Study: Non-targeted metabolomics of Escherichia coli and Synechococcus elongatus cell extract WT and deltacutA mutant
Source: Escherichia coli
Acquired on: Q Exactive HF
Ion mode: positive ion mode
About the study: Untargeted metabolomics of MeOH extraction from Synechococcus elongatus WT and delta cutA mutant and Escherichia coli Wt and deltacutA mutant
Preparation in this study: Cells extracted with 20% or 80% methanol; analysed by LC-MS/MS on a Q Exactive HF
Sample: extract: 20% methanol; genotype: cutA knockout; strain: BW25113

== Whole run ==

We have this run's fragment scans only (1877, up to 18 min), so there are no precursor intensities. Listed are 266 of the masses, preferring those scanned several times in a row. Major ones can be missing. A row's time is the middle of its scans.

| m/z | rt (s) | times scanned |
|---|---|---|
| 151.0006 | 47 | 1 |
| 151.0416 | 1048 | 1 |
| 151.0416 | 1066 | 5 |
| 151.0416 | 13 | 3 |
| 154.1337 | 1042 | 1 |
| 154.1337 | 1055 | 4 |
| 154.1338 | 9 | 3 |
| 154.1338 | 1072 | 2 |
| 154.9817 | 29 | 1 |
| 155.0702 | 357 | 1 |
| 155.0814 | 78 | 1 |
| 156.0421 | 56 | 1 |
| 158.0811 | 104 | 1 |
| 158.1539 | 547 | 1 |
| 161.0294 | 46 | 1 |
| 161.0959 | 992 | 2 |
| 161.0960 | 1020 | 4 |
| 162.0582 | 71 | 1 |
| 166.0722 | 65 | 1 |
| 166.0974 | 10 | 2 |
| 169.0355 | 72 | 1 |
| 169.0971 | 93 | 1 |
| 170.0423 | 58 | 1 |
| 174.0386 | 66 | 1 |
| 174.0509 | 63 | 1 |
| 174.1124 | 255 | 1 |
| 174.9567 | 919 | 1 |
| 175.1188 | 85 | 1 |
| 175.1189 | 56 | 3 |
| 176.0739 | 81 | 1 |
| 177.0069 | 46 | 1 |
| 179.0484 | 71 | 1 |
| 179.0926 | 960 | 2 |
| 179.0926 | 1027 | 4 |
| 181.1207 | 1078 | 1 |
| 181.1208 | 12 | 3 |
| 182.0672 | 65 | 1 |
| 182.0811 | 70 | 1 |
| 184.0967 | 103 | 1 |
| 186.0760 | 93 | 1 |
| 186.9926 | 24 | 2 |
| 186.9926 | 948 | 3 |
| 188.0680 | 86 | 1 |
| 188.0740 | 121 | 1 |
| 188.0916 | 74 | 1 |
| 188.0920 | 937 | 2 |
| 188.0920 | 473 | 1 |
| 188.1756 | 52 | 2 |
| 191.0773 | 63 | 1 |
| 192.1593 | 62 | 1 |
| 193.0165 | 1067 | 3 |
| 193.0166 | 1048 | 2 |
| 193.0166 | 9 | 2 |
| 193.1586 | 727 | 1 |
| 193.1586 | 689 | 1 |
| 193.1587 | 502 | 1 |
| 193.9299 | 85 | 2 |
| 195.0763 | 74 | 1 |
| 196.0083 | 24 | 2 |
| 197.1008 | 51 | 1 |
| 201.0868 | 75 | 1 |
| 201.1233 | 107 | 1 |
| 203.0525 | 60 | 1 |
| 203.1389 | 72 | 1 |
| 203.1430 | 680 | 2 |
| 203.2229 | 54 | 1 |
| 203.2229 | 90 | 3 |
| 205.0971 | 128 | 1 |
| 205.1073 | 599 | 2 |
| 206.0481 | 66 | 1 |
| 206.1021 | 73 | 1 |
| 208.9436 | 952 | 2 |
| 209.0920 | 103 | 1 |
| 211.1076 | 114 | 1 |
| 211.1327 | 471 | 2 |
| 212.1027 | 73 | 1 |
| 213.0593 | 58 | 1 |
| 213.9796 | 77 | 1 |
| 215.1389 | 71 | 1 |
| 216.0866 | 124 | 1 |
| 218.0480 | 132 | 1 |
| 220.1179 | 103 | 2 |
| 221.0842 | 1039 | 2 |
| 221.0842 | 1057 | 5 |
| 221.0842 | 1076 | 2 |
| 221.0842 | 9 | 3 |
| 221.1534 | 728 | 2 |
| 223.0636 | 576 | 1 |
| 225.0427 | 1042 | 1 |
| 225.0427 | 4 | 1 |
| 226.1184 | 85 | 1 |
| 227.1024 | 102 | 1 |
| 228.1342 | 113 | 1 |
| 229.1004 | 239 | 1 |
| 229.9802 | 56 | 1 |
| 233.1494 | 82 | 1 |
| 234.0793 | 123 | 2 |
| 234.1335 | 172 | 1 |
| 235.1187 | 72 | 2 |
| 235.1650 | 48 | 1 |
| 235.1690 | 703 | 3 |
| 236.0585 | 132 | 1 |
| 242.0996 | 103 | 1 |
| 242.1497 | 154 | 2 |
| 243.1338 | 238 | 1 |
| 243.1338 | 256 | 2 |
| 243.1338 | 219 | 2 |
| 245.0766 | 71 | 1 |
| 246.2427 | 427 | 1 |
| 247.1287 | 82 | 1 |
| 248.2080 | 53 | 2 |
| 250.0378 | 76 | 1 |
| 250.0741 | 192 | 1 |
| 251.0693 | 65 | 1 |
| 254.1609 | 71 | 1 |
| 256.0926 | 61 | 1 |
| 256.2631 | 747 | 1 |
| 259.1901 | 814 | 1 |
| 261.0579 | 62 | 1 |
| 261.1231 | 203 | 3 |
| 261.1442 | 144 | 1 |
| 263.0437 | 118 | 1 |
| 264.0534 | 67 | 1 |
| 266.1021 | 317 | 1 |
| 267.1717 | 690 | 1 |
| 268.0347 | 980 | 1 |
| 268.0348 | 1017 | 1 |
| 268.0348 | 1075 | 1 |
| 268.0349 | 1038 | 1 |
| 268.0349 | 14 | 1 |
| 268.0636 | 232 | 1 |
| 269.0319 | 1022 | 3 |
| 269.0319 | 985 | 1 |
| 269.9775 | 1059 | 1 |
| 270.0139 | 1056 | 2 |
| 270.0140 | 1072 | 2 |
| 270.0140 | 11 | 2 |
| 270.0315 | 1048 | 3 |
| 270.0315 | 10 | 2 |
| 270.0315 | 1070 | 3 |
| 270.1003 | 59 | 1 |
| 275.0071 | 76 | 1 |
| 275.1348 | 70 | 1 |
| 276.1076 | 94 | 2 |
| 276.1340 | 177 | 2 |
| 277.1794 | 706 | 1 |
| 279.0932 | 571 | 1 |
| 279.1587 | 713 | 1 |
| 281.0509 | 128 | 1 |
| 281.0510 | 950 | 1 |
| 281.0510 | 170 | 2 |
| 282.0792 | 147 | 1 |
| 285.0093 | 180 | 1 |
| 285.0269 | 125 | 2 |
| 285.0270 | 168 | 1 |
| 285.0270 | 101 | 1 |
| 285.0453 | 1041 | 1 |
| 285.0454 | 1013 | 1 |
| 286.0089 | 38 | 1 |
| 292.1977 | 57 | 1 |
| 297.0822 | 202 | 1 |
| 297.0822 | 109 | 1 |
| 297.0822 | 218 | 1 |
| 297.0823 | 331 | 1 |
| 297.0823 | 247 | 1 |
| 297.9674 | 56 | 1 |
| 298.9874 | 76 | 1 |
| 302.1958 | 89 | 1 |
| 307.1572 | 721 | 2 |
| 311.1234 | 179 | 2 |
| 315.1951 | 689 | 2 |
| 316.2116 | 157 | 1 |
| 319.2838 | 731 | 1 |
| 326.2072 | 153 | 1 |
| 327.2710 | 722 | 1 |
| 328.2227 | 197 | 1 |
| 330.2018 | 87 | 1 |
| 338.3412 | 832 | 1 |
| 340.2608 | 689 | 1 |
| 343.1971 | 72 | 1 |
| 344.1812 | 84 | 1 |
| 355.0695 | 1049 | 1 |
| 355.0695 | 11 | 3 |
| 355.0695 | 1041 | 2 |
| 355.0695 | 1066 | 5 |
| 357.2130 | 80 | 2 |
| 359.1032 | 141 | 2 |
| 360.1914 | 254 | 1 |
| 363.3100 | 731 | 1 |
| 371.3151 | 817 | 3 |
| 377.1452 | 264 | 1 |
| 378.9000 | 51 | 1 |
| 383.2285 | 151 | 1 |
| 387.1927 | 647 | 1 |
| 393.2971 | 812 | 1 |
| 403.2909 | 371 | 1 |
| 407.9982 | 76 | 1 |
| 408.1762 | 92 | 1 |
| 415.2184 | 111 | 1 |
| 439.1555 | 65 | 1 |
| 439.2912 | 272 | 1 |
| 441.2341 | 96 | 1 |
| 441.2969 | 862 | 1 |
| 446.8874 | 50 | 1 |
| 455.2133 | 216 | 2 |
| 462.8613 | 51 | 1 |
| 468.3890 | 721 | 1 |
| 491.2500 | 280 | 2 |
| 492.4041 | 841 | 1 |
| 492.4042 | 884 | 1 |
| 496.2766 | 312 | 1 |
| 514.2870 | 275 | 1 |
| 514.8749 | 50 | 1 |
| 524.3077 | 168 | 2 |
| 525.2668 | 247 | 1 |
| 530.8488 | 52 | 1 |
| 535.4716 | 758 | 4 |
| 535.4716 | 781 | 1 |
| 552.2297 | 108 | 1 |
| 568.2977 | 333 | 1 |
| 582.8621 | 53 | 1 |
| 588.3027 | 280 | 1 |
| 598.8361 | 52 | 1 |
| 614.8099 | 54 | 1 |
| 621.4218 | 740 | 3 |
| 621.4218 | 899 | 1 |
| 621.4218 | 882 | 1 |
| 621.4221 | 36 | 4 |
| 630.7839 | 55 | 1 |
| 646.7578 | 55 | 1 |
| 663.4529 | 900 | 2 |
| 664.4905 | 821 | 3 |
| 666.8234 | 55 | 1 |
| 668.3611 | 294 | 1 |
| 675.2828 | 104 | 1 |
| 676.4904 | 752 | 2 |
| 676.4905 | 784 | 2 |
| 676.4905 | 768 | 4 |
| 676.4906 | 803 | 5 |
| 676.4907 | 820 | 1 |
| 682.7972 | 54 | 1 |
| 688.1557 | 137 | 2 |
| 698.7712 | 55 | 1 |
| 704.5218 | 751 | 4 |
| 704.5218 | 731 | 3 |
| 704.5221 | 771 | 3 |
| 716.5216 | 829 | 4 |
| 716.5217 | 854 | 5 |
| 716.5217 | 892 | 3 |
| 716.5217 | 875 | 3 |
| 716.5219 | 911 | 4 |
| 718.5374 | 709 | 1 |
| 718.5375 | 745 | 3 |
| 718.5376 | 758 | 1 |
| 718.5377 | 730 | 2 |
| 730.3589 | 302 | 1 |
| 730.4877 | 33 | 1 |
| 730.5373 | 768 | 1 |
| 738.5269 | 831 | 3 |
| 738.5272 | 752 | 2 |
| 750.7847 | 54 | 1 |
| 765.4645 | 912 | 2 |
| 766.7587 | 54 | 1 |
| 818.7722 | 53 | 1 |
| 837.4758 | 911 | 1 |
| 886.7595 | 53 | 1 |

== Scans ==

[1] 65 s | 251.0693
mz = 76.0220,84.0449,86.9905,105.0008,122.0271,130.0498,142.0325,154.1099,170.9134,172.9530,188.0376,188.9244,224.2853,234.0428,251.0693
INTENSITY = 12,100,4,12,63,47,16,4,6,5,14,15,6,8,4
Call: C8H14N2O5S, seen as [M+H]+. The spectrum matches gamma-Glutamylcysteine, NC(CCC(=O)NC(CS)C(=O)O)C(=O)O (MSI level 2).
Peak assignments: m/z 251.0693 C8H15N2O5S+ precursor | m/z 234.0428 C8H12NO5S+ | m/z 188.0376 C7H10NO3S+ | m/z 142.0325 C6H8NOS+ | m/z 130.0498 C5H8NO3+ | m/z 122.0271 C3H8NO2S+ | m/z 105.0008 C3H5O2S+ | m/z 86.9905 C3H3OS+ | m/z 84.0449 C4H6NO+ | m/z 76.0220 C2H6NS+

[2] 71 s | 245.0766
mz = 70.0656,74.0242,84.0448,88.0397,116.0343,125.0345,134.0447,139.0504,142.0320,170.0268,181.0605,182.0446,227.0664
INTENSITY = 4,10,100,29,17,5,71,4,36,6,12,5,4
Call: [M+H]+ of C9H12N2O6; a weak lead is PyroGlu-Asp, O=C(O)CC(NC(=O)C1CCC(=O)N1)C(=O)O or something close to it.
Peak assignments: m/z 227.0664 C9H11N2O5+ | m/z 182.0446 C8H8NO4+ | m/z 181.0605 C8H9N2O3+ | m/z 139.0504 C6H7N2O2+ | m/z 134.0447 C4H8NO4+ | m/z 125.0345 C5H5N2O2+ | m/z 116.0343 C4H6NO3+ | m/z 88.0397 C3H6NO2+ | m/z 84.0448 C4H6NO+ | m/z 74.0242 C2H4NO2+ | m/z 70.0656 C4H8N+

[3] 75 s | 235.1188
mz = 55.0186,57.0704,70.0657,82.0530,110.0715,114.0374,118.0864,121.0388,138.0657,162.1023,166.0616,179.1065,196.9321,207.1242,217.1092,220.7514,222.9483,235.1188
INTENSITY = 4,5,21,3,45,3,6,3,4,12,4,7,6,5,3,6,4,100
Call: [M+H]+ of C11H14N4O2: Cyclo(his-pro), O=C1C(Cc2cnc[nH]2)N=C(O)C2CCCN12. Class: Carboxylic acids and derivatives.
Chance of each structure for C11H14N4O2 [M+H]+: Cyclo(his-pro), O=C1C(Cc2cnc[nH]2)N=C(O)C2CCCN12, p=90% | something else, p=10%
Peak assignments: m/z 235.1188 C11H15N4O2+ precursor | m/z 217.1092 C11H13N4O+ | m/z 207.1242 C10H15N4O+ | m/z 166.0616 C7H8N3O2+ | m/z 162.1023 C9H12N3+ | m/z 138.0657 C6H8N3O+ | m/z 121.0388 C6H5N2O+ | m/z 118.0864 C5H12NO2+ | m/z 110.0715 C5H8N3+ histidine immonium | m/z 70.0657 C4H8N+ pyrrolinium (proline/pyrrolidine immonium) | m/z 57.0704 C4H9+ | m/z 55.0186 C3H3O+

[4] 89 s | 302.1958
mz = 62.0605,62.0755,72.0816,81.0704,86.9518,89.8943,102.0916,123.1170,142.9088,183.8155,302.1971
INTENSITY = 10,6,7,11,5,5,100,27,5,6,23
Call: [M+H]+ of C15H27NO5; best candidate, uncertain: CC1(C)CC(OC(=O)CCC(=O)O)CC(C)(C)N1CCO.
Chance of each structure for C15H27NO5 [M+H]+: CC1(C)CC(OC(=O)CCC(=O)O)CC(C)(C)N1CCO, p=62% | CC1(C)CC(O)CC(C)(C)N1CCOC(=O)CCC(=O)O, p=5% | CCON1C(C)(C)CC(OC(=O)CCC(=O)O)CC1(C)C, p=4% | CC(O)N1C(C)(C)CC(OC(=O)CCC(=O)O)CC1(C)C, p=3% | something else, p=26%
Peak assignments: m/z 302.1971 C15H28NO5+ precursor | m/z 123.1170 C9H15+ | m/z 102.0916 C5H12NO+ | m/z 81.0704 C6H9+ | m/z 72.0816 C4H10N+ | m/z 62.0605 C2H8NO+

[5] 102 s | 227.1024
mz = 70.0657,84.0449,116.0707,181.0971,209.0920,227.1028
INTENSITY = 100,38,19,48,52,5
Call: PyroGlu-Pro, C10H14N2O4, [M+H]+, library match (level 2). SMILES O=C1CCC(C(=O)N2CCCC2C(=O)O)N1.
Peak assignments: m/z 227.1028 C10H15N2O4+ precursor | m/z 209.0920 C10H13N2O3+ | m/z 181.0971 C9H13N2O2+ | m/z 116.0707 C5H10NO2+ | m/z 84.0449 C4H6NO+ | m/z 70.0657 C4H8N+ pyrrolinium (proline/pyrrolidine immonium)

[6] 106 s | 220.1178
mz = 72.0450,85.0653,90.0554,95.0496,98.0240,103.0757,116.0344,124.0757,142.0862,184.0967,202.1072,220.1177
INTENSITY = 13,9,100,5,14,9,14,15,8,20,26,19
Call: [M+H]+ of pantothenic acid (C9H17NO5); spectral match. CC(C)(CO)C(O)C(=O)NCCC(=O)O.
Peak assignments: m/z 220.1177 C9H18NO5+ precursor | m/z 202.1072 C9H16NO4+ | m/z 184.0967 C9H14NO3+ | m/z 142.0862 C7H12NO2+ | m/z 124.0757 C7H10NO+ | m/z 116.0344 C4H6NO3+ | m/z 103.0757 C5H11O2+ | m/z 98.0240 C4H4NO2+ | m/z 95.0496 C6H7O+ | m/z 90.0554 C3H8NO2+ | m/z 85.0653 C5H9O+ | m/z 72.0450 C3H6NO+

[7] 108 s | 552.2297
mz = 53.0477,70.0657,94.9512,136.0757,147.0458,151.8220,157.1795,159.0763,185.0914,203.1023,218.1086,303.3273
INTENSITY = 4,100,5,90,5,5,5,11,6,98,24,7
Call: [M+H]+ of C24H33N5O10; a weak lead is CC(NC(=O)C(N)CC(=O)O)C(=O)NC(Cc1ccc(O)cc1)C(=O)N1CCCC1C(=O)NC(CO)C(=O)O or something close to it. Class: Polypeptides.
Chance of each structure for C24H33N5O10 [M+H]+: CC(NC(=O)C(N)CC(=O)O)C(=O)NC(Cc1ccc(O)cc1)C(=O)N1CCCC1C(=O)NC(CO)C(=O)O, p=24% | NCC(=O)NC(CCC(=O)O)C(=O)NC(Cc1ccc(O)cc1)C(=O)N1CCCC1C(=O)NC(CO)C(=O)O (in silico), p=3% | something else, p=73%
Peak assignments: m/z 218.1086 C17H14+• | m/z 203.1023 C8H15N2O4+ | m/z 185.0914 C8H13N2O3+ | m/z 159.0763 C6H11N2O3+ | m/z 136.0757 C8H10NO+ | m/z 70.0657 C4H8N+

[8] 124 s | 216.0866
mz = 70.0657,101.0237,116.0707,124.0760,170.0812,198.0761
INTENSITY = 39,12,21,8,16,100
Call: Likely Succinyl-L-proline, O=C(O)CCC(=O)N1CCCC1C(=O)O (C9H13NO5, [M+H]+).
Chance of each structure for C9H13NO5 [M+H]+: Succinyl-L-proline, O=C(O)CCC(=O)N1CCCC1C(=O)O, p=78% | something else, p=22%
Peak assignments: m/z 198.0761 C9H12NO4+ | m/z 170.0812 C8H12NO3+ | m/z 124.0760 C7H10NO+ | m/z 116.0707 C5H10NO2+ | m/z 101.0237 C4H5O3+ | m/z 70.0657 C4H8N+ pyrrolinium (proline/pyrrolidine immonium)

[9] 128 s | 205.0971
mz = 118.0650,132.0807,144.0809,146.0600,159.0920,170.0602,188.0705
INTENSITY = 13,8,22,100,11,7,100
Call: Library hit: Tryptophan; C11H12N2O2; [M+H]+; NC(Cc1c[nH]c2ccccc12)C(=O)O. The isomer O=C(O)CNCc1c[nH]c2ccccc12 fits about as well.
Peak assignments: m/z 188.0705 C11H10NO2+ | m/z 170.0602 C11H8NO+ | m/z 159.0920 C10H11N2+ | m/z 146.0600 C9H8NO+ | m/z 144.0809 C10H10N+ | m/z 132.0807 C9H10N+ | m/z 118.0650 C8H8N+

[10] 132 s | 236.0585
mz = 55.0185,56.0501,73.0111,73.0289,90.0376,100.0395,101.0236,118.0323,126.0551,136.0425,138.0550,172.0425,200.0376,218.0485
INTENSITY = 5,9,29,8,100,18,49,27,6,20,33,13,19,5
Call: [M+H]+ of C8H13NO5S; best candidate, uncertain: 2-(3-carboxypropanoylamino)-4-sulfanylbutanoic acid, O=C(O)CCC(=O)NC(CCS)C(=O)O.
Chance of each structure for C8H13NO5S [M+H]+: 2-(3-carboxypropanoylamino)-4-sulfanylbutanoic acid, O=C(O)CCC(=O)NC(CCS)C(=O)O, p=57% | something else, p=43%
Peak assignments: m/z 218.0485 C8H12NO4S+ | m/z 200.0376 C8H10NO3S+ | m/z 172.0425 C7H10NO2S+ | m/z 138.0550 C7H8NO2+ | m/z 136.0425 C4H10NO2S+ | m/z 126.0551 C6H8NO2+ | m/z 118.0323 C4H8NOS+ | m/z 101.0236 C4H5O3+ | m/z 100.0395 C4H6NO2+ | m/z 90.0376 C3H8NS+ | m/z 73.0289 C3H5O2+ | m/z 73.0111 C3H5S+ | m/z 56.0501 C3H6N+ | m/z 55.0185 C3H3O+

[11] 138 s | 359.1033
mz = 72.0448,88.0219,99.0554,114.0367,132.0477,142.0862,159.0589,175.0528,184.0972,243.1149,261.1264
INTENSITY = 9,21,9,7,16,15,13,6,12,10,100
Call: Likely Phosphopantetheine, CC(C)(COP(=O)(O)O)C(O)C(=O)NCCC(=O)NCCS (C11H23N2O7PS, [M+H]+).
Chance of each structure for C11H23N2O7PS [M+H]+: Phosphopantetheine, CC(C)(COP(=O)(O)O)C(O)C(=O)NCCC(=O)NCCS, p=80% | something else, p=20%
Peak assignments: m/z 261.1264 C11H21N2O3S+ | m/z 184.0972 C9H14NO3+ | m/z 159.0589 C6H11N2OS+ | m/z 142.0862 C7H12NO2+ | m/z 132.0477 C5H10NOS+ | m/z 114.0367 C5H8NS+ | m/z 99.0554 C4H7N2O+ | m/z 88.0219 C3H6NS+ | m/z 72.0448 C3H6NO+

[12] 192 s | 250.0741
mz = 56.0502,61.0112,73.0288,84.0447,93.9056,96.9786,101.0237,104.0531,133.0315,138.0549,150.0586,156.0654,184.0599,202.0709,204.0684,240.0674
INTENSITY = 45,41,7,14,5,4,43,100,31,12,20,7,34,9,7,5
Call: Likely N-succinyl methionine, CSCCC(NC(=O)CCC(=O)O)C(=O)O (C9H15NO5S, [M+H]+). Class: Carboxylic acids and derivatives.
Chance of each structure for C9H15NO5S [M+H]+: N-succinyl methionine, CSCCC(NC(=O)CCC(=O)O)C(=O)O, p=75% | something else, p=25%
Peak assignments: m/z 204.0684 C8H14NO3S+ | m/z 202.0709 C8H12NO5+ | m/z 184.0599 C8H10NO4+ | m/z 156.0654 C7H10NO3+ | m/z 150.0586 C5H12NO2S+ | m/z 138.0549 C7H8NO2+ | m/z 133.0315 C5H9O2S+ | m/z 104.0531 C4H10NS+ | m/z 101.0237 C4H5O3+ | m/z 84.0447 C4H6NO+ | m/z 73.0288 C3H5O2+ | m/z 61.0112 C2H5S+ | m/z 56.0502 C3H6N+

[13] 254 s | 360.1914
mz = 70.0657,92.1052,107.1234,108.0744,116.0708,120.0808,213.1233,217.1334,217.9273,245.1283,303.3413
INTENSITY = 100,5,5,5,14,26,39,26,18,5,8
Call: [M+H]+ of C19H25N3O4; probably Phe-Pro-Pro, NC(Cc1ccccc1)C(=O)N1CCCC1C(=O)N1CCCC1C(=O)O or a near isomer.
Peak assignments: m/z 245.1283 C14H17N2O2+ | m/z 217.1334 C13H17N2O+ | m/z 213.1233 C10H17N2O3+ | m/z 120.0808 C8H10N+ | m/z 116.0708 C5H10NO2+ | m/z 70.0657 C4H8N+

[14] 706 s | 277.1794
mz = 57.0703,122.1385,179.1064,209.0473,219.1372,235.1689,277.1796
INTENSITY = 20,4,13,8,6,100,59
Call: [M+H]+ of C17H24O3; a weak lead is (2,6-ditert-butyl-4-formylphenyl) acetate, CC(=O)Oc1c(C(C)(C)C)cc(C=O)cc1C(C)(C)C or something close to it.
Chance of each structure for C17H24O3 [M+H]+: (2,6-ditert-butyl-4-formylphenyl) acetate, CC(=O)Oc1c(C(C)(C)C)cc(C=O)cc1C(C)(C)C, p=38% | (2,4-ditert-butyl-6-formylphenyl) acetate, CC(=O)Oc1c(C=O)cc(C(C)(C)C)cc1C(C)(C)C, p=5% | (3,6-ditert-butyl-2-formylphenyl) acetate, CC(=O)Oc1c(C(C)(C)C)ccc(C(C)(C)C)c1C=O, p=3% | CC(=O)OC=C1C=C(C(C)(C)C)C(=O)C(C(C)(C)C)=C1, p=3% | something else, p=51%
Peak assignments: m/z 277.1796 C17H25O3+ precursor | m/z 235.1689 C15H23O2+ | m/z 219.1372 C14H19O2+ | m/z 179.1064 C11H15O2+ | m/z 57.0703 C4H9+

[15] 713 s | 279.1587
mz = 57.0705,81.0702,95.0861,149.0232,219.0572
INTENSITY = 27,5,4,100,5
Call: [M+H]+ of C16H22O4; a weak lead is Dibutyl phthalate, CCCCOC(=O)c1ccccc1C(=O)OCCCC or something close to it.
Peak assignments: m/z 149.0232 C8H5O3+ | m/z 95.0861 C7H11+ | m/z 81.0702 C6H9+ | m/z 57.0705 C4H9+

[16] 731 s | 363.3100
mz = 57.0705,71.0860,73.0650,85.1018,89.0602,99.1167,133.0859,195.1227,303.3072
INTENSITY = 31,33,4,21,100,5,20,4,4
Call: [M+H]+ of C20H42O5; probably 3,6,9,12-Tetraoxatetracosan-1-ol, CCCCCCCCCCCCOCCOCCOCCOCCO or a near isomer. Class: Organooxygen compounds.
Peak assignments: m/z 195.1227 C8H19O5+ | m/z 99.1167 C7H15+ | m/z 85.1018 C6H13+ | m/z 73.0650 C4H9O+ | m/z 71.0860 C5H11+ | m/z 57.0705 C4H9+

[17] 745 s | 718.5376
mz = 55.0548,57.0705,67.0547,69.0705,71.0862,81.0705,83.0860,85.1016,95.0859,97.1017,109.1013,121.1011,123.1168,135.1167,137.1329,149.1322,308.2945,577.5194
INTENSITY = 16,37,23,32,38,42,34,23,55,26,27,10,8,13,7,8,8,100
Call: Level 3: PE 34:1 | C39H76NO8P | [M+H]+.
Peak assignments: m/z 577.5194 C37H69O4+ | m/z 308.2945 C20H38NO+ | m/z 149.1322 C11H17+ | m/z 137.1329 C10H17+ | m/z 135.1167 C10H15+ | m/z 123.1168 C9H15+ | m/z 121.1011 C9H13+ | m/z 109.1013 C8H13+ | m/z 97.1017 C7H13+ | m/z 95.0859 C7H11+ | m/z 85.1016 C6H13+ | m/z 83.0860 C6H11+ | m/z 81.0705 C6H9+ | m/z 71.0862 C5H11+ | m/z 69.0705 C5H9+ | m/z 67.0547 C5H7+ | m/z 57.0705 C4H9+ | m/z 55.0548 C4H7+

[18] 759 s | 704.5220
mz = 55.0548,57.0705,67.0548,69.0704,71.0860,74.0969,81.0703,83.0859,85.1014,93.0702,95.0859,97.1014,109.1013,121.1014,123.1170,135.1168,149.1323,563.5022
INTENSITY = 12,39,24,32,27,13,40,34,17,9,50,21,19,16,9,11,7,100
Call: Level 3: PE 33:1 | C38H74NO8P | [M+H]+.
Peak assignments: m/z 563.5022 C36H67O4+ | m/z 149.1323 C11H17+ | m/z 135.1168 C10H15+ | m/z 123.1170 C9H15+ | m/z 121.1014 C9H13+ | m/z 109.1013 C8H13+ | m/z 97.1014 C7H13+ | m/z 95.0859 C7H11+ | m/z 93.0702 C7H9+ | m/z 85.1014 C6H13+ | m/z 83.0859 C6H11+ | m/z 81.0703 C6H9+ | m/z 74.0969 C4H12N+ | m/z 71.0860 C5H11+ | m/z 69.0704 C5H9+ | m/z 67.0548 C5H7+ | m/z 57.0705 C4H9+ | m/z 55.0548 C4H7+

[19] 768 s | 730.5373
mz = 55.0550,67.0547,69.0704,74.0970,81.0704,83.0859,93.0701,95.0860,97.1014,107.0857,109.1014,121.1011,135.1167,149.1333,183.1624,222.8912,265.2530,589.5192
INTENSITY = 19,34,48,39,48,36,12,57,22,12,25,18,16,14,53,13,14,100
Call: phosphatidylethanolamine; PE 35:2; C40H76NO8P; [M+H]+.
Peak assignments: m/z 589.5192 C38H69O4+ | m/z 265.2530 C18H33O+ | m/z 149.1333 C11H17+ | m/z 135.1167 C10H15+ | m/z 121.1011 C9H13+ | m/z 109.1014 C8H13+ | m/z 107.0857 C8H11+ | m/z 97.1014 C7H13+ | m/z 95.0860 C7H11+ | m/z 93.0701 C7H9+ | m/z 83.0859 C6H11+ | m/z 81.0704 C6H9+ | m/z 74.0970 C4H12N+ | m/z 69.0704 C5H9+ | m/z 67.0547 C5H7+ | m/z 55.0550 C4H7+

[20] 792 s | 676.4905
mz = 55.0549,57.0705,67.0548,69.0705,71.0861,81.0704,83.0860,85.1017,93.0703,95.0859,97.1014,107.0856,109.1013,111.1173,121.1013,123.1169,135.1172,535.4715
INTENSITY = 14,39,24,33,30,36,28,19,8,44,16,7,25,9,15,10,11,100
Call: phosphatidylethanolamine; PE 31:1; C36H70NO8P; [M+H]+.
Peak assignments: m/z 535.4715 C34H63O4+ | m/z 135.1172 C10H15+ | m/z 123.1169 C9H15+ | m/z 121.1013 C9H13+ | m/z 111.1173 C8H15+ | m/z 109.1013 C8H13+ | m/z 107.0856 C8H11+ | m/z 97.1014 C7H13+ | m/z 95.0859 C7H11+ | m/z 93.0703 C7H9+ | m/z 85.1017 C6H13+ | m/z 83.0860 C6H11+ | m/z 81.0704 C6H9+ | m/z 71.0861 C5H11+ | m/z 69.0705 C5H9+ | m/z 67.0548 C5H7+ | m/z 57.0705 C4H9+ | m/z 55.0549 C4H7+

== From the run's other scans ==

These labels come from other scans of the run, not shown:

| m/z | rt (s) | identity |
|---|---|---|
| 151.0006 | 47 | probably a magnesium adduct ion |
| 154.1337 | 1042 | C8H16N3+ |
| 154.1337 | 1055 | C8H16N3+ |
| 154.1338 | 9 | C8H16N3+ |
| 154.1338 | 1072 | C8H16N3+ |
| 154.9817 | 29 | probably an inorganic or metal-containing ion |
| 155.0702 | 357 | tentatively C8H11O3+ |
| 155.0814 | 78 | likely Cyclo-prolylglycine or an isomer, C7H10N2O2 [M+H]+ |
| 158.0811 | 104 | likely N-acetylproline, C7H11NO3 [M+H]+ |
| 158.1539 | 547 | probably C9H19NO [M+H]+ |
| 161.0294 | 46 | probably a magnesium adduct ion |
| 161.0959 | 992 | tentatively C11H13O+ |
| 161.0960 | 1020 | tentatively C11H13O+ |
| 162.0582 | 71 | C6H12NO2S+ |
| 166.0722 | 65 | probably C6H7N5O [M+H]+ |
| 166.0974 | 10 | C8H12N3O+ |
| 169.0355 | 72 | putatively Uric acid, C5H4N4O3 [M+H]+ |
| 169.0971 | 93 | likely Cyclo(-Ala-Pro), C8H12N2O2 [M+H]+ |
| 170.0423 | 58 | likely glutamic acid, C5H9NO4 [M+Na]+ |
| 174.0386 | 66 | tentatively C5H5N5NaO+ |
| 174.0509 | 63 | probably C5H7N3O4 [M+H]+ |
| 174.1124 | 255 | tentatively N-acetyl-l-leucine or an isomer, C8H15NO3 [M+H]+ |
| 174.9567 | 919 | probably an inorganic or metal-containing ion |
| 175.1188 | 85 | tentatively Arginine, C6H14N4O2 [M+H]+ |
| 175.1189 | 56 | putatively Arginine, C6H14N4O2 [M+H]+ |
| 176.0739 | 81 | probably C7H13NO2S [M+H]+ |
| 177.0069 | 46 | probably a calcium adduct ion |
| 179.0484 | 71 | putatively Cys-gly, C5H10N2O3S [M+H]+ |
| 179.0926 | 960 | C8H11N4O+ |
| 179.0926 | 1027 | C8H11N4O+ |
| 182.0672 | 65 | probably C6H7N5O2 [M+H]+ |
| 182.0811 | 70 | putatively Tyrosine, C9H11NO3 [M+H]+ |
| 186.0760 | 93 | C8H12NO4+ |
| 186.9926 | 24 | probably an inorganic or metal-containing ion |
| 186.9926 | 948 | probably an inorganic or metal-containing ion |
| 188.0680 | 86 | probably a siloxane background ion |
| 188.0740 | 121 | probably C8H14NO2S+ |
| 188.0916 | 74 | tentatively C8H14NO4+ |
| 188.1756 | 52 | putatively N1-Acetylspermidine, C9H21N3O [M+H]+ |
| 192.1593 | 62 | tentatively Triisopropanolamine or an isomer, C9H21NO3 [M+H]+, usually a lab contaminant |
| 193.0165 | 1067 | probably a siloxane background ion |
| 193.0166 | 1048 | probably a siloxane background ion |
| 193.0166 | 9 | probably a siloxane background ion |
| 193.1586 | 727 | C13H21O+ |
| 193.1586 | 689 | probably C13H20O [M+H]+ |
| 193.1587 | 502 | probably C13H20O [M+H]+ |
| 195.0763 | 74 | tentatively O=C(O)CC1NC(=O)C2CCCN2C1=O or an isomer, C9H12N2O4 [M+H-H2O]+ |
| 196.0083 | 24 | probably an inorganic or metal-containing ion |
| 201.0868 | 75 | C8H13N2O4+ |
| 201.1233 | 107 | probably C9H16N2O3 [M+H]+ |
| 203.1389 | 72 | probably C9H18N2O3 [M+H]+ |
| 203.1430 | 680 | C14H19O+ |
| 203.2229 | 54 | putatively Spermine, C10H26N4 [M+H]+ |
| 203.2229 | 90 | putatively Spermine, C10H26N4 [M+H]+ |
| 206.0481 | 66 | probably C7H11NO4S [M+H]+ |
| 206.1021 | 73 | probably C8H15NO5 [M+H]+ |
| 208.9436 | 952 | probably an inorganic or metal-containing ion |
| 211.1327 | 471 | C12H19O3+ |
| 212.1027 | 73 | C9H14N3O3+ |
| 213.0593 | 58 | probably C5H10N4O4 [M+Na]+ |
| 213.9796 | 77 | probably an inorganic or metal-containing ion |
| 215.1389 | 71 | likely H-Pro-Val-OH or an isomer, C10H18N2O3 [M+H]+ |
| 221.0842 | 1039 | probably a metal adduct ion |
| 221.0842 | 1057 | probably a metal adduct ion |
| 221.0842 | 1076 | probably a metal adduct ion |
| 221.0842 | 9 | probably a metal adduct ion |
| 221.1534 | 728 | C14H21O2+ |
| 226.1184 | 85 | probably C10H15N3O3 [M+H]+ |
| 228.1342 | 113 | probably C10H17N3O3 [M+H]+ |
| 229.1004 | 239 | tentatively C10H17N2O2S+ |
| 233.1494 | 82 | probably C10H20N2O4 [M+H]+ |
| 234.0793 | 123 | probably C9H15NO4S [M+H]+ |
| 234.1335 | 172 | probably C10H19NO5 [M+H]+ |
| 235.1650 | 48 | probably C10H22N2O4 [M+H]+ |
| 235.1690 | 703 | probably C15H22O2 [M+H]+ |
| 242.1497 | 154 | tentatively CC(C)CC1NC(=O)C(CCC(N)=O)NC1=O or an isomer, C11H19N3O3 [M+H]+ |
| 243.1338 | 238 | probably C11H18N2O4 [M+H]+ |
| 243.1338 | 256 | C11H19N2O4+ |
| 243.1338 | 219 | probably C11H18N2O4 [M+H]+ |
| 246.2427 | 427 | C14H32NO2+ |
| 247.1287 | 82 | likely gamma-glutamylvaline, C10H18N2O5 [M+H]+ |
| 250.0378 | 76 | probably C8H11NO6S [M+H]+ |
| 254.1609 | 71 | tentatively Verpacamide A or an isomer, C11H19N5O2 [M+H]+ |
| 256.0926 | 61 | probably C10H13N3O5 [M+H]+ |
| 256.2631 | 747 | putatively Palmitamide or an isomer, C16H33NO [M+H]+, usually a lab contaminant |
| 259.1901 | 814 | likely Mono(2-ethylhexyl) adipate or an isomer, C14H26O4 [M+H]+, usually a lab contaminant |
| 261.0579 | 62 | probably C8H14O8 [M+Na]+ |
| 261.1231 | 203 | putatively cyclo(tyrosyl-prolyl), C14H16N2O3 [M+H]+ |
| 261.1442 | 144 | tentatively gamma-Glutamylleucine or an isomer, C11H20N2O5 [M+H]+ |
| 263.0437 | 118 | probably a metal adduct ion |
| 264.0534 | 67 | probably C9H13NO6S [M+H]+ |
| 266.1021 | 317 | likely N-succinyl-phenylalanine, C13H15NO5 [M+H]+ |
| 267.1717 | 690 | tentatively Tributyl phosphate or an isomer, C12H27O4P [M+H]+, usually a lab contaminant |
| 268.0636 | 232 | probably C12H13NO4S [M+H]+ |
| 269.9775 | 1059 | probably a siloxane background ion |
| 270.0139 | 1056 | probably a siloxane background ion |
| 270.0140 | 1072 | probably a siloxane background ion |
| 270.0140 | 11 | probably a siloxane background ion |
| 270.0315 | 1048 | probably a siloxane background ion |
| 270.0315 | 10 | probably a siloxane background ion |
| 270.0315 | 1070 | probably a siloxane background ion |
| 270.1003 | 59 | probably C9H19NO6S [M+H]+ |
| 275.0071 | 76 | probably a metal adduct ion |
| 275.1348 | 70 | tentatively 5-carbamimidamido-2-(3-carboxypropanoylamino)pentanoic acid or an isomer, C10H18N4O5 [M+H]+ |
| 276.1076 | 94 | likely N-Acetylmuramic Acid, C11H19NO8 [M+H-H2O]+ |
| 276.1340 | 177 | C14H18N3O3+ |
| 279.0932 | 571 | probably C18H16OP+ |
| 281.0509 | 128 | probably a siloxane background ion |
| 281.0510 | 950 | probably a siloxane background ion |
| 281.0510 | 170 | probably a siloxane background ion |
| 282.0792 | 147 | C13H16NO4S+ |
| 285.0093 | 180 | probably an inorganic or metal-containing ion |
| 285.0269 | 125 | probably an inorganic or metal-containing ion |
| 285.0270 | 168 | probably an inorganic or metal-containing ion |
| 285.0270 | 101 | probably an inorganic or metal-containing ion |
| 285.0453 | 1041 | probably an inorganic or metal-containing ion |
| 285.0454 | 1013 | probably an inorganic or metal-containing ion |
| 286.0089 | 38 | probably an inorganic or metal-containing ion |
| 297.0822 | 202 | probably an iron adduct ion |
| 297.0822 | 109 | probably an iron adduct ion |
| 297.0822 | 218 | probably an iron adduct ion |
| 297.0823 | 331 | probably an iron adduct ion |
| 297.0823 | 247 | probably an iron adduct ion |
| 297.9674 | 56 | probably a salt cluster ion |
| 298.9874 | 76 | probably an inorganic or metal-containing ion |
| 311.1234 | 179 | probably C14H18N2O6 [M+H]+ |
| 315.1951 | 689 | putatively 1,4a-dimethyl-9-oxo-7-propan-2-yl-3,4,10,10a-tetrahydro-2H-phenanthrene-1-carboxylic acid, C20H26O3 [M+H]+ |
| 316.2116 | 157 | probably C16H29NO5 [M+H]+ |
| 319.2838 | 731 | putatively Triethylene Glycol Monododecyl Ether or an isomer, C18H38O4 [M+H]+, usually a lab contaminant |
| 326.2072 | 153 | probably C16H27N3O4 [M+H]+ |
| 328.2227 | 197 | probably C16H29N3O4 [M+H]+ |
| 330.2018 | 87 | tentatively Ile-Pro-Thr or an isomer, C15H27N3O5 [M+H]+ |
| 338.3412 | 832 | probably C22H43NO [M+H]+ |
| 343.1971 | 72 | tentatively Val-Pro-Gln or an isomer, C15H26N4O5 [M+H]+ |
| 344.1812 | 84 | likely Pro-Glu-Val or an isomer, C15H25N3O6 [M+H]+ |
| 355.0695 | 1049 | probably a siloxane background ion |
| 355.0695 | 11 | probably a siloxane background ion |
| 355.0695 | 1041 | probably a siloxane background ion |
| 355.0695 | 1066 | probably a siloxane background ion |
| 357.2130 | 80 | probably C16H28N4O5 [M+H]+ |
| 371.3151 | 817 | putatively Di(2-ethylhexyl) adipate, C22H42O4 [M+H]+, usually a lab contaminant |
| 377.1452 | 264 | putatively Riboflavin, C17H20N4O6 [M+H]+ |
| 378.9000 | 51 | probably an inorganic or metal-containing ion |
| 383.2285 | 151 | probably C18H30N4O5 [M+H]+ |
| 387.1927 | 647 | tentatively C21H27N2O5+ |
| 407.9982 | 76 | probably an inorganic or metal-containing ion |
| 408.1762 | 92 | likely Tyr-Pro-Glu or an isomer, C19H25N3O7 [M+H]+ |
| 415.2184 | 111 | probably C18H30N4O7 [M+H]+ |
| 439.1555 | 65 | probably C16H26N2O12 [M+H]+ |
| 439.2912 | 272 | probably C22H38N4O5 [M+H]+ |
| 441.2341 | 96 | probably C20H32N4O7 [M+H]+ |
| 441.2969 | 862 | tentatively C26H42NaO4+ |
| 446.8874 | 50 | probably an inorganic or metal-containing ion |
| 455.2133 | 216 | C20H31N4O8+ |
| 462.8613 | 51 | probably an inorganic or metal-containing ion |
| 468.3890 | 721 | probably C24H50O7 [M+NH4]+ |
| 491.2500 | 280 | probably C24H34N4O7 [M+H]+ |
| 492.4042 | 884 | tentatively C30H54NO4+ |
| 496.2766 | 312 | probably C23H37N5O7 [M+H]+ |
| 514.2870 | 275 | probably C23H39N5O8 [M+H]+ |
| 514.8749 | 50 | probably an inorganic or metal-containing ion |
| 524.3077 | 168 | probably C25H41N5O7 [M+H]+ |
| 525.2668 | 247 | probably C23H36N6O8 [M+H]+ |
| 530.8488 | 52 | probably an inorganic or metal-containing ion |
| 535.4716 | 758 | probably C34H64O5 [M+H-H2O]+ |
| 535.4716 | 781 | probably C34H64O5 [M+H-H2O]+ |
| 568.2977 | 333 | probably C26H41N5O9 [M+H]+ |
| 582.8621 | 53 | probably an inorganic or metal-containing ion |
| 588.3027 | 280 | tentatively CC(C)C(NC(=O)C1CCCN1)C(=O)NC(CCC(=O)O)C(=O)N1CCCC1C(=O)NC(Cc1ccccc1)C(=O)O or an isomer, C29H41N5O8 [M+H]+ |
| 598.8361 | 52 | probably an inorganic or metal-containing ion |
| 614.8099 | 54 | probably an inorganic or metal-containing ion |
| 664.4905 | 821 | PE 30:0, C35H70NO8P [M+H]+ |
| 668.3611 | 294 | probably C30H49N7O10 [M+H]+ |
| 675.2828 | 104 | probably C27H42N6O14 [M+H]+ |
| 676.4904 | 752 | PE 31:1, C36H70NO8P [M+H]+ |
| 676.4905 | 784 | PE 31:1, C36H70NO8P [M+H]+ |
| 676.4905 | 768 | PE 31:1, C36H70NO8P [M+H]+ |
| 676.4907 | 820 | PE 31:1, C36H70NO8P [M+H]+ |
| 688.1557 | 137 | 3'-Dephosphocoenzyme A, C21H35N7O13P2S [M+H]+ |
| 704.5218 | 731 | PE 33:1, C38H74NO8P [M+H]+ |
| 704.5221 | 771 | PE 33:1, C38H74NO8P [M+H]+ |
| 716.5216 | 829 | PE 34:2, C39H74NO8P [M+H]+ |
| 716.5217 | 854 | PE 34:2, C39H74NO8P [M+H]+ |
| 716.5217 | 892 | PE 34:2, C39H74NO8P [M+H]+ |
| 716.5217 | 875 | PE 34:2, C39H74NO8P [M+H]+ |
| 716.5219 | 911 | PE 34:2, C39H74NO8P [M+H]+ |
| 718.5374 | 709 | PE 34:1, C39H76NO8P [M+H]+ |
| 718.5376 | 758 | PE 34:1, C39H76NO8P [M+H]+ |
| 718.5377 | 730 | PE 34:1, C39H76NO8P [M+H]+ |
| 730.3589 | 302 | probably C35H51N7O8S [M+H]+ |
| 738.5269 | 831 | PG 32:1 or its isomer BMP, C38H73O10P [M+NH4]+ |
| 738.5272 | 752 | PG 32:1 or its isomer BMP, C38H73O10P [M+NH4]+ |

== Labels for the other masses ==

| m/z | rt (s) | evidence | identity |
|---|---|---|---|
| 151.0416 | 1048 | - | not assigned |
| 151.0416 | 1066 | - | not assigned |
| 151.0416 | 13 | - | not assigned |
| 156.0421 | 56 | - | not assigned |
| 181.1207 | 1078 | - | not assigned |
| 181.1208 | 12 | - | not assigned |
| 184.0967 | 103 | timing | probably [M+H-2H2O]+ of the molecule that gives 220.1179 (putatively pantothenic acid) |
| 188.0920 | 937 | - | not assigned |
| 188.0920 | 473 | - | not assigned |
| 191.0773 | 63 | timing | probably [M+NH4]+ of the molecule that gives 174.0509 (C5H7N3O4) |
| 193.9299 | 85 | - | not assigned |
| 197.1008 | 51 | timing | probably [M+Na]+ of the molecule that gives 175.1189 (putatively Arginine) |
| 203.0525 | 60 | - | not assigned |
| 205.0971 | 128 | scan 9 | putatively Tryptophan or an isomer, C11H12N2O2 [M+H]+ |
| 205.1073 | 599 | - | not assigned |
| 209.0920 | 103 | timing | probably [M+H-H2O]+ of the molecule that gives 227.1024 (putatively PyroGlu-Pro) |
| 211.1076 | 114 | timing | probably [M+H-NH3]+ of the molecule that gives 228.1342 (C10H17N3O3) |
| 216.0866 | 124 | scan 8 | likely Succinyl-L-proline, C9H13NO5 [M+H]+ |
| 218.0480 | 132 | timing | probably [M+H-H2O]+ of the molecule that gives 236.0585 (C8H13NO5S) |
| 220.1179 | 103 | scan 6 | putatively pantothenic acid, C9H17NO5 [M+H]+ |
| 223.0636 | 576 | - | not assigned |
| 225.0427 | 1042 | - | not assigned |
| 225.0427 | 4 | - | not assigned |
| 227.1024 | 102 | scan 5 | putatively PyroGlu-Pro, C10H14N2O4 [M+H]+ |
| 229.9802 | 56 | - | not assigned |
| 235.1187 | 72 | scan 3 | Cyclo(his-pro), C11H14N4O2 [M+H]+ |
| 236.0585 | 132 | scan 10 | tentatively 2-(3-carboxypropanoylamino)-4-sulfanylbutanoic acid, C8H13NO5S [M+H]+ |
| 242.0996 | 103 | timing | probably [M+Na]+ of the molecule that gives 220.1179 (putatively pantothenic acid) |
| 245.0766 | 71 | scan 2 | tentatively PyroGlu-Asp or an isomer, C9H12N2O6 [M+H]+ |
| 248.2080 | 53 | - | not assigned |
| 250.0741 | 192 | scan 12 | likely N-succinyl methionine, C9H15NO5S [M+H]+ |
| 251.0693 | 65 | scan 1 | putatively gamma-Glutamylcysteine, C8H14N2O5S [M+H]+ |
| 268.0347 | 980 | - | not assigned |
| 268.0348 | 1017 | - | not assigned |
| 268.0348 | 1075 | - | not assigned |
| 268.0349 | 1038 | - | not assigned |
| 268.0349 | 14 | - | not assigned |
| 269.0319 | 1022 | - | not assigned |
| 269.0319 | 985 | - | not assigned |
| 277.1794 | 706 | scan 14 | tentatively (2,6-ditert-butyl-4-formylphenyl) acetate or an isomer, C17H24O3 [M+H]+, usually a lab contaminant |
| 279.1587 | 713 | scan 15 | tentatively Dibutyl phthalate or an isomer, C16H22O4 [M+H]+, usually a lab contaminant |
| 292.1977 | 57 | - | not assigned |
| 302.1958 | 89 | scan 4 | tentatively CC1(C)CC(OC(=O)CCC(=O)O)CC(C)(C)N1CCO, C15H27NO5 [M+H]+, usually a lab contaminant |
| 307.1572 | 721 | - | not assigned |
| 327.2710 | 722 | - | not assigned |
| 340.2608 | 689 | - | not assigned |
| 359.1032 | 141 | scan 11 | likely Phosphopantetheine, C11H23N2O7PS [M+H]+ |
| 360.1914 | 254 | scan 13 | likely Phe-Pro-Pro or an isomer, C19H25N3O4 [M+H]+ |
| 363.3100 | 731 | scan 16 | likely 3,6,9,12-Tetraoxatetracosan-1-ol or an isomer, C20H42O5 [M+H]+, usually a lab contaminant |
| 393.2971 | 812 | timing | probably [M+Na]+ of the molecule that gives 371.3151 (putatively Di(2-ethylhexyl) adipate), usually a lab contaminant |
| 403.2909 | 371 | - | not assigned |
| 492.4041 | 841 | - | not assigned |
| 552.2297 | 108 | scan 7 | tentatively CC(NC(=O)C(N)CC(=O)O)C(=O)NC(Cc1ccc(O)cc1)C(=O)N1CCCC1C(=O)NC(CO)C(=O)O or an isomer, C24H33N5O10 [M+H]+ |
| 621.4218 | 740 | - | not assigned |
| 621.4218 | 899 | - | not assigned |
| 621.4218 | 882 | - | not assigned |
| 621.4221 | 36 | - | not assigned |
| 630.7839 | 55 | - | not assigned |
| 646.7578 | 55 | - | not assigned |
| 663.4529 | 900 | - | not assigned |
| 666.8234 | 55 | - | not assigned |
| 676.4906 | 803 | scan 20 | PE 31:1, C36H70NO8P [M+H]+ |
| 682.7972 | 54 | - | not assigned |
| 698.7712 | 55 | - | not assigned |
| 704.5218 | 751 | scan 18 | PE 33:1, C38H74NO8P [M+H]+ |
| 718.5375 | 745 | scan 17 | PE 34:1, C39H76NO8P [M+H]+ |
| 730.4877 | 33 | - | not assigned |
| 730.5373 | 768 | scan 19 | PE 35:2, C40H76NO8P [M+H]+ |
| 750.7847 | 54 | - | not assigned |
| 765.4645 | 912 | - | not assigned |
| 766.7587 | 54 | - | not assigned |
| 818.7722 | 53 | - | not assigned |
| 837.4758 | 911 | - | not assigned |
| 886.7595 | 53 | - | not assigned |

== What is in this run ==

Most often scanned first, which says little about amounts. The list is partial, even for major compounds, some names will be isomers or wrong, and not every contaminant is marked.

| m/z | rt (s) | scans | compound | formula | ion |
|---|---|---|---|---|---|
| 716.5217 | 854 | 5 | PE 34:2 | C39H74NO8P | [M+H]+ |
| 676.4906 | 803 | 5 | PE 31:1 | C36H70NO8P | [M+H]+ |
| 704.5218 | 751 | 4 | PE 33:1 | C38H74NO8P | [M+H]+ |
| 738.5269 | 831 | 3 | PG 32:1 or its isomer BMP | C38H73O10P | [M+NH4]+ |
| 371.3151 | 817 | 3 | putatively Di(2-ethylhexyl) adipate, usually a lab contaminant | C22H42O4 | [M+H]+ |
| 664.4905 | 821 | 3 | PE 30:0 | C35H70NO8P | [M+H]+ |
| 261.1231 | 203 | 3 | putatively cyclo(tyrosyl-prolyl) | C14H16N2O3 | [M+H]+ |
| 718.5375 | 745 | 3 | PE 34:1 | C39H76NO8P | [M+H]+ |
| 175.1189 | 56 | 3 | putatively Arginine | C6H14N4O2 | [M+H]+ |
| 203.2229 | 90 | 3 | putatively Spermine | C10H26N4 | [M+H]+ |
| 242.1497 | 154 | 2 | tentatively CC(C)CC1NC(=O)C(CCC(N)=O)NC1=O or an isomer | C11H19N3O3 | [M+H]+ |
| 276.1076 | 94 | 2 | likely N-Acetylmuramic Acid | C11H19NO8 | [M+H-H2O]+ |
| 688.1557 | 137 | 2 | 3'-Dephosphocoenzyme A | C21H35N7O13P2S | [M+H]+ |
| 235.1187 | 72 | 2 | Cyclo(his-pro) | C11H14N4O2 | [M+H]+ |
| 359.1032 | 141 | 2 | likely Phosphopantetheine | C11H23N2O7PS | [M+H]+ |
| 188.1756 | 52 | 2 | putatively N1-Acetylspermidine | C9H21N3O | [M+H]+ |
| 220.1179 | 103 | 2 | putatively pantothenic acid | C9H17NO5 | [M+H]+ |
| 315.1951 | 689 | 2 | putatively 1,4a-dimethyl-9-oxo-7-propan-2-yl-3,4,10,10a-tetrahydro-2H-phenanthrene-1-carboxylic acid | C20H26O3 | [M+H]+ |
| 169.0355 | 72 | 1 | putatively Uric acid | C5H4N4O3 | [M+H]+ |
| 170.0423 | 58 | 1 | likely glutamic acid | C5H9NO4 | [M+Na]+ |
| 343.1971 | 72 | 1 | tentatively Val-Pro-Gln or an isomer | C15H26N4O5 | [M+H]+ |
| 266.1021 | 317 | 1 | likely N-succinyl-phenylalanine | C13H15NO5 | [M+H]+ |
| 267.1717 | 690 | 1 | tentatively Tributyl phosphate or an isomer, usually a lab contaminant | C12H27O4P | [M+H]+ |
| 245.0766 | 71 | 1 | tentatively PyroGlu-Asp or an isomer | C9H12N2O6 | [M+H]+ |
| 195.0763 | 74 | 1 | tentatively O=C(O)CC1NC(=O)C2CCCN2C1=O or an isomer | C9H12N2O4 | [M+H-H2O]+ |
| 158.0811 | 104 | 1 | likely N-acetylproline | C7H11NO3 | [M+H]+ |
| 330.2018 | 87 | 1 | tentatively Ile-Pro-Thr or an isomer | C15H27N3O5 | [M+H]+ |
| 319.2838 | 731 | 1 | putatively Triethylene Glycol Monododecyl Ether or an isomer, usually a lab contaminant | C18H38O4 | [M+H]+ |
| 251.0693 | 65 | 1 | putatively gamma-Glutamylcysteine | C8H14N2O5S | [M+H]+ |
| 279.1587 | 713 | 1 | tentatively Dibutyl phthalate or an isomer, usually a lab contaminant | C16H22O4 | [M+H]+ |
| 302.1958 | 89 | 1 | tentatively CC1(C)CC(OC(=O)CCC(=O)O)CC(C)(C)N1CCO, usually a lab contaminant | C15H27NO5 | [M+H]+ |
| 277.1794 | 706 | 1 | tentatively (2,6-ditert-butyl-4-formylphenyl) acetate or an isomer, usually a lab contaminant | C17H24O3 | [M+H]+ |
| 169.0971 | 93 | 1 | likely Cyclo(-Ala-Pro) | C8H12N2O2 | [M+H]+ |
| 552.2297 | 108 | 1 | tentatively CC(NC(=O)C(N)CC(=O)O)C(=O)NC(Cc1ccc(O)cc1)C(=O)N1CCCC1C(=O)NC(CO)C(=O)O or an isomer | C24H33N5O10 | [M+H]+ |
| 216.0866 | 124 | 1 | likely Succinyl-L-proline | C9H13NO5 | [M+H]+ |
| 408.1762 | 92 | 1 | likely Tyr-Pro-Glu or an isomer | C19H25N3O7 | [M+H]+ |
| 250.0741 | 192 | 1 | likely N-succinyl methionine | C9H15NO5S | [M+H]+ |
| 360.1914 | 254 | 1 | likely Phe-Pro-Pro or an isomer | C19H25N3O4 | [M+H]+ |
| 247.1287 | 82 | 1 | likely gamma-glutamylvaline | C10H18N2O5 | [M+H]+ |
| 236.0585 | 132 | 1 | tentatively 2-(3-carboxypropanoylamino)-4-sulfanylbutanoic acid | C8H13NO5S | [M+H]+ |
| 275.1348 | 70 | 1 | tentatively 5-carbamimidamido-2-(3-carboxypropanoylamino)pentanoic acid or an isomer | C10H18N4O5 | [M+H]+ |
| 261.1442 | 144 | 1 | tentatively gamma-Glutamylleucine or an isomer | C11H20N2O5 | [M+H]+ |
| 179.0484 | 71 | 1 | putatively Cys-gly | C5H10N2O3S | [M+H]+ |
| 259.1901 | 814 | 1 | likely Mono(2-ethylhexyl) adipate or an isomer, usually a lab contaminant | C14H26O4 | [M+H]+ |
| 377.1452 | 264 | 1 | putatively Riboflavin | C17H20N4O6 | [M+H]+ |
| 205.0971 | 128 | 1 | putatively Tryptophan or an isomer | C11H12N2O2 | [M+H]+ |
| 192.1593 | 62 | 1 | tentatively Triisopropanolamine or an isomer, usually a lab contaminant | C9H21NO3 | [M+H]+ |
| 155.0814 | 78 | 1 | likely Cyclo-prolylglycine or an isomer | C7H10N2O2 | [M+H]+ |
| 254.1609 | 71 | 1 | tentatively Verpacamide A or an isomer | C11H19N5O2 | [M+H]+ |
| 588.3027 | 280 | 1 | tentatively CC(C)C(NC(=O)C1CCCN1)C(=O)NC(CCC(=O)O)C(=O)N1CCCC1C(=O)NC(Cc1ccccc1)C(=O)O or an isomer | C29H41N5O8 | [M+H]+ |
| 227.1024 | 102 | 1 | putatively PyroGlu-Pro | C10H14N2O4 | [M+H]+ |
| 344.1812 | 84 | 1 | likely Pro-Glu-Val or an isomer | C15H25N3O6 | [M+H]+ |
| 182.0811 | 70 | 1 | putatively Tyrosine | C9H11NO3 | [M+H]+ |
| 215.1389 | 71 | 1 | likely H-Pro-Val-OH or an isomer | C10H18N2O3 | [M+H]+ |
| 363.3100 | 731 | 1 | likely 3,6,9,12-Tetraoxatetracosan-1-ol or an isomer, usually a lab contaminant | C20H42O5 | [M+H]+ |
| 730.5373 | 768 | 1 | PE 35:2 | C40H76NO8P | [M+H]+ |
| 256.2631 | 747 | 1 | putatively Palmitamide or an isomer, usually a lab contaminant | C16H33NO | [M+H]+ |
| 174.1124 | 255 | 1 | tentatively N-acetyl-l-leucine or an isomer | C8H15NO3 | [M+H]+ |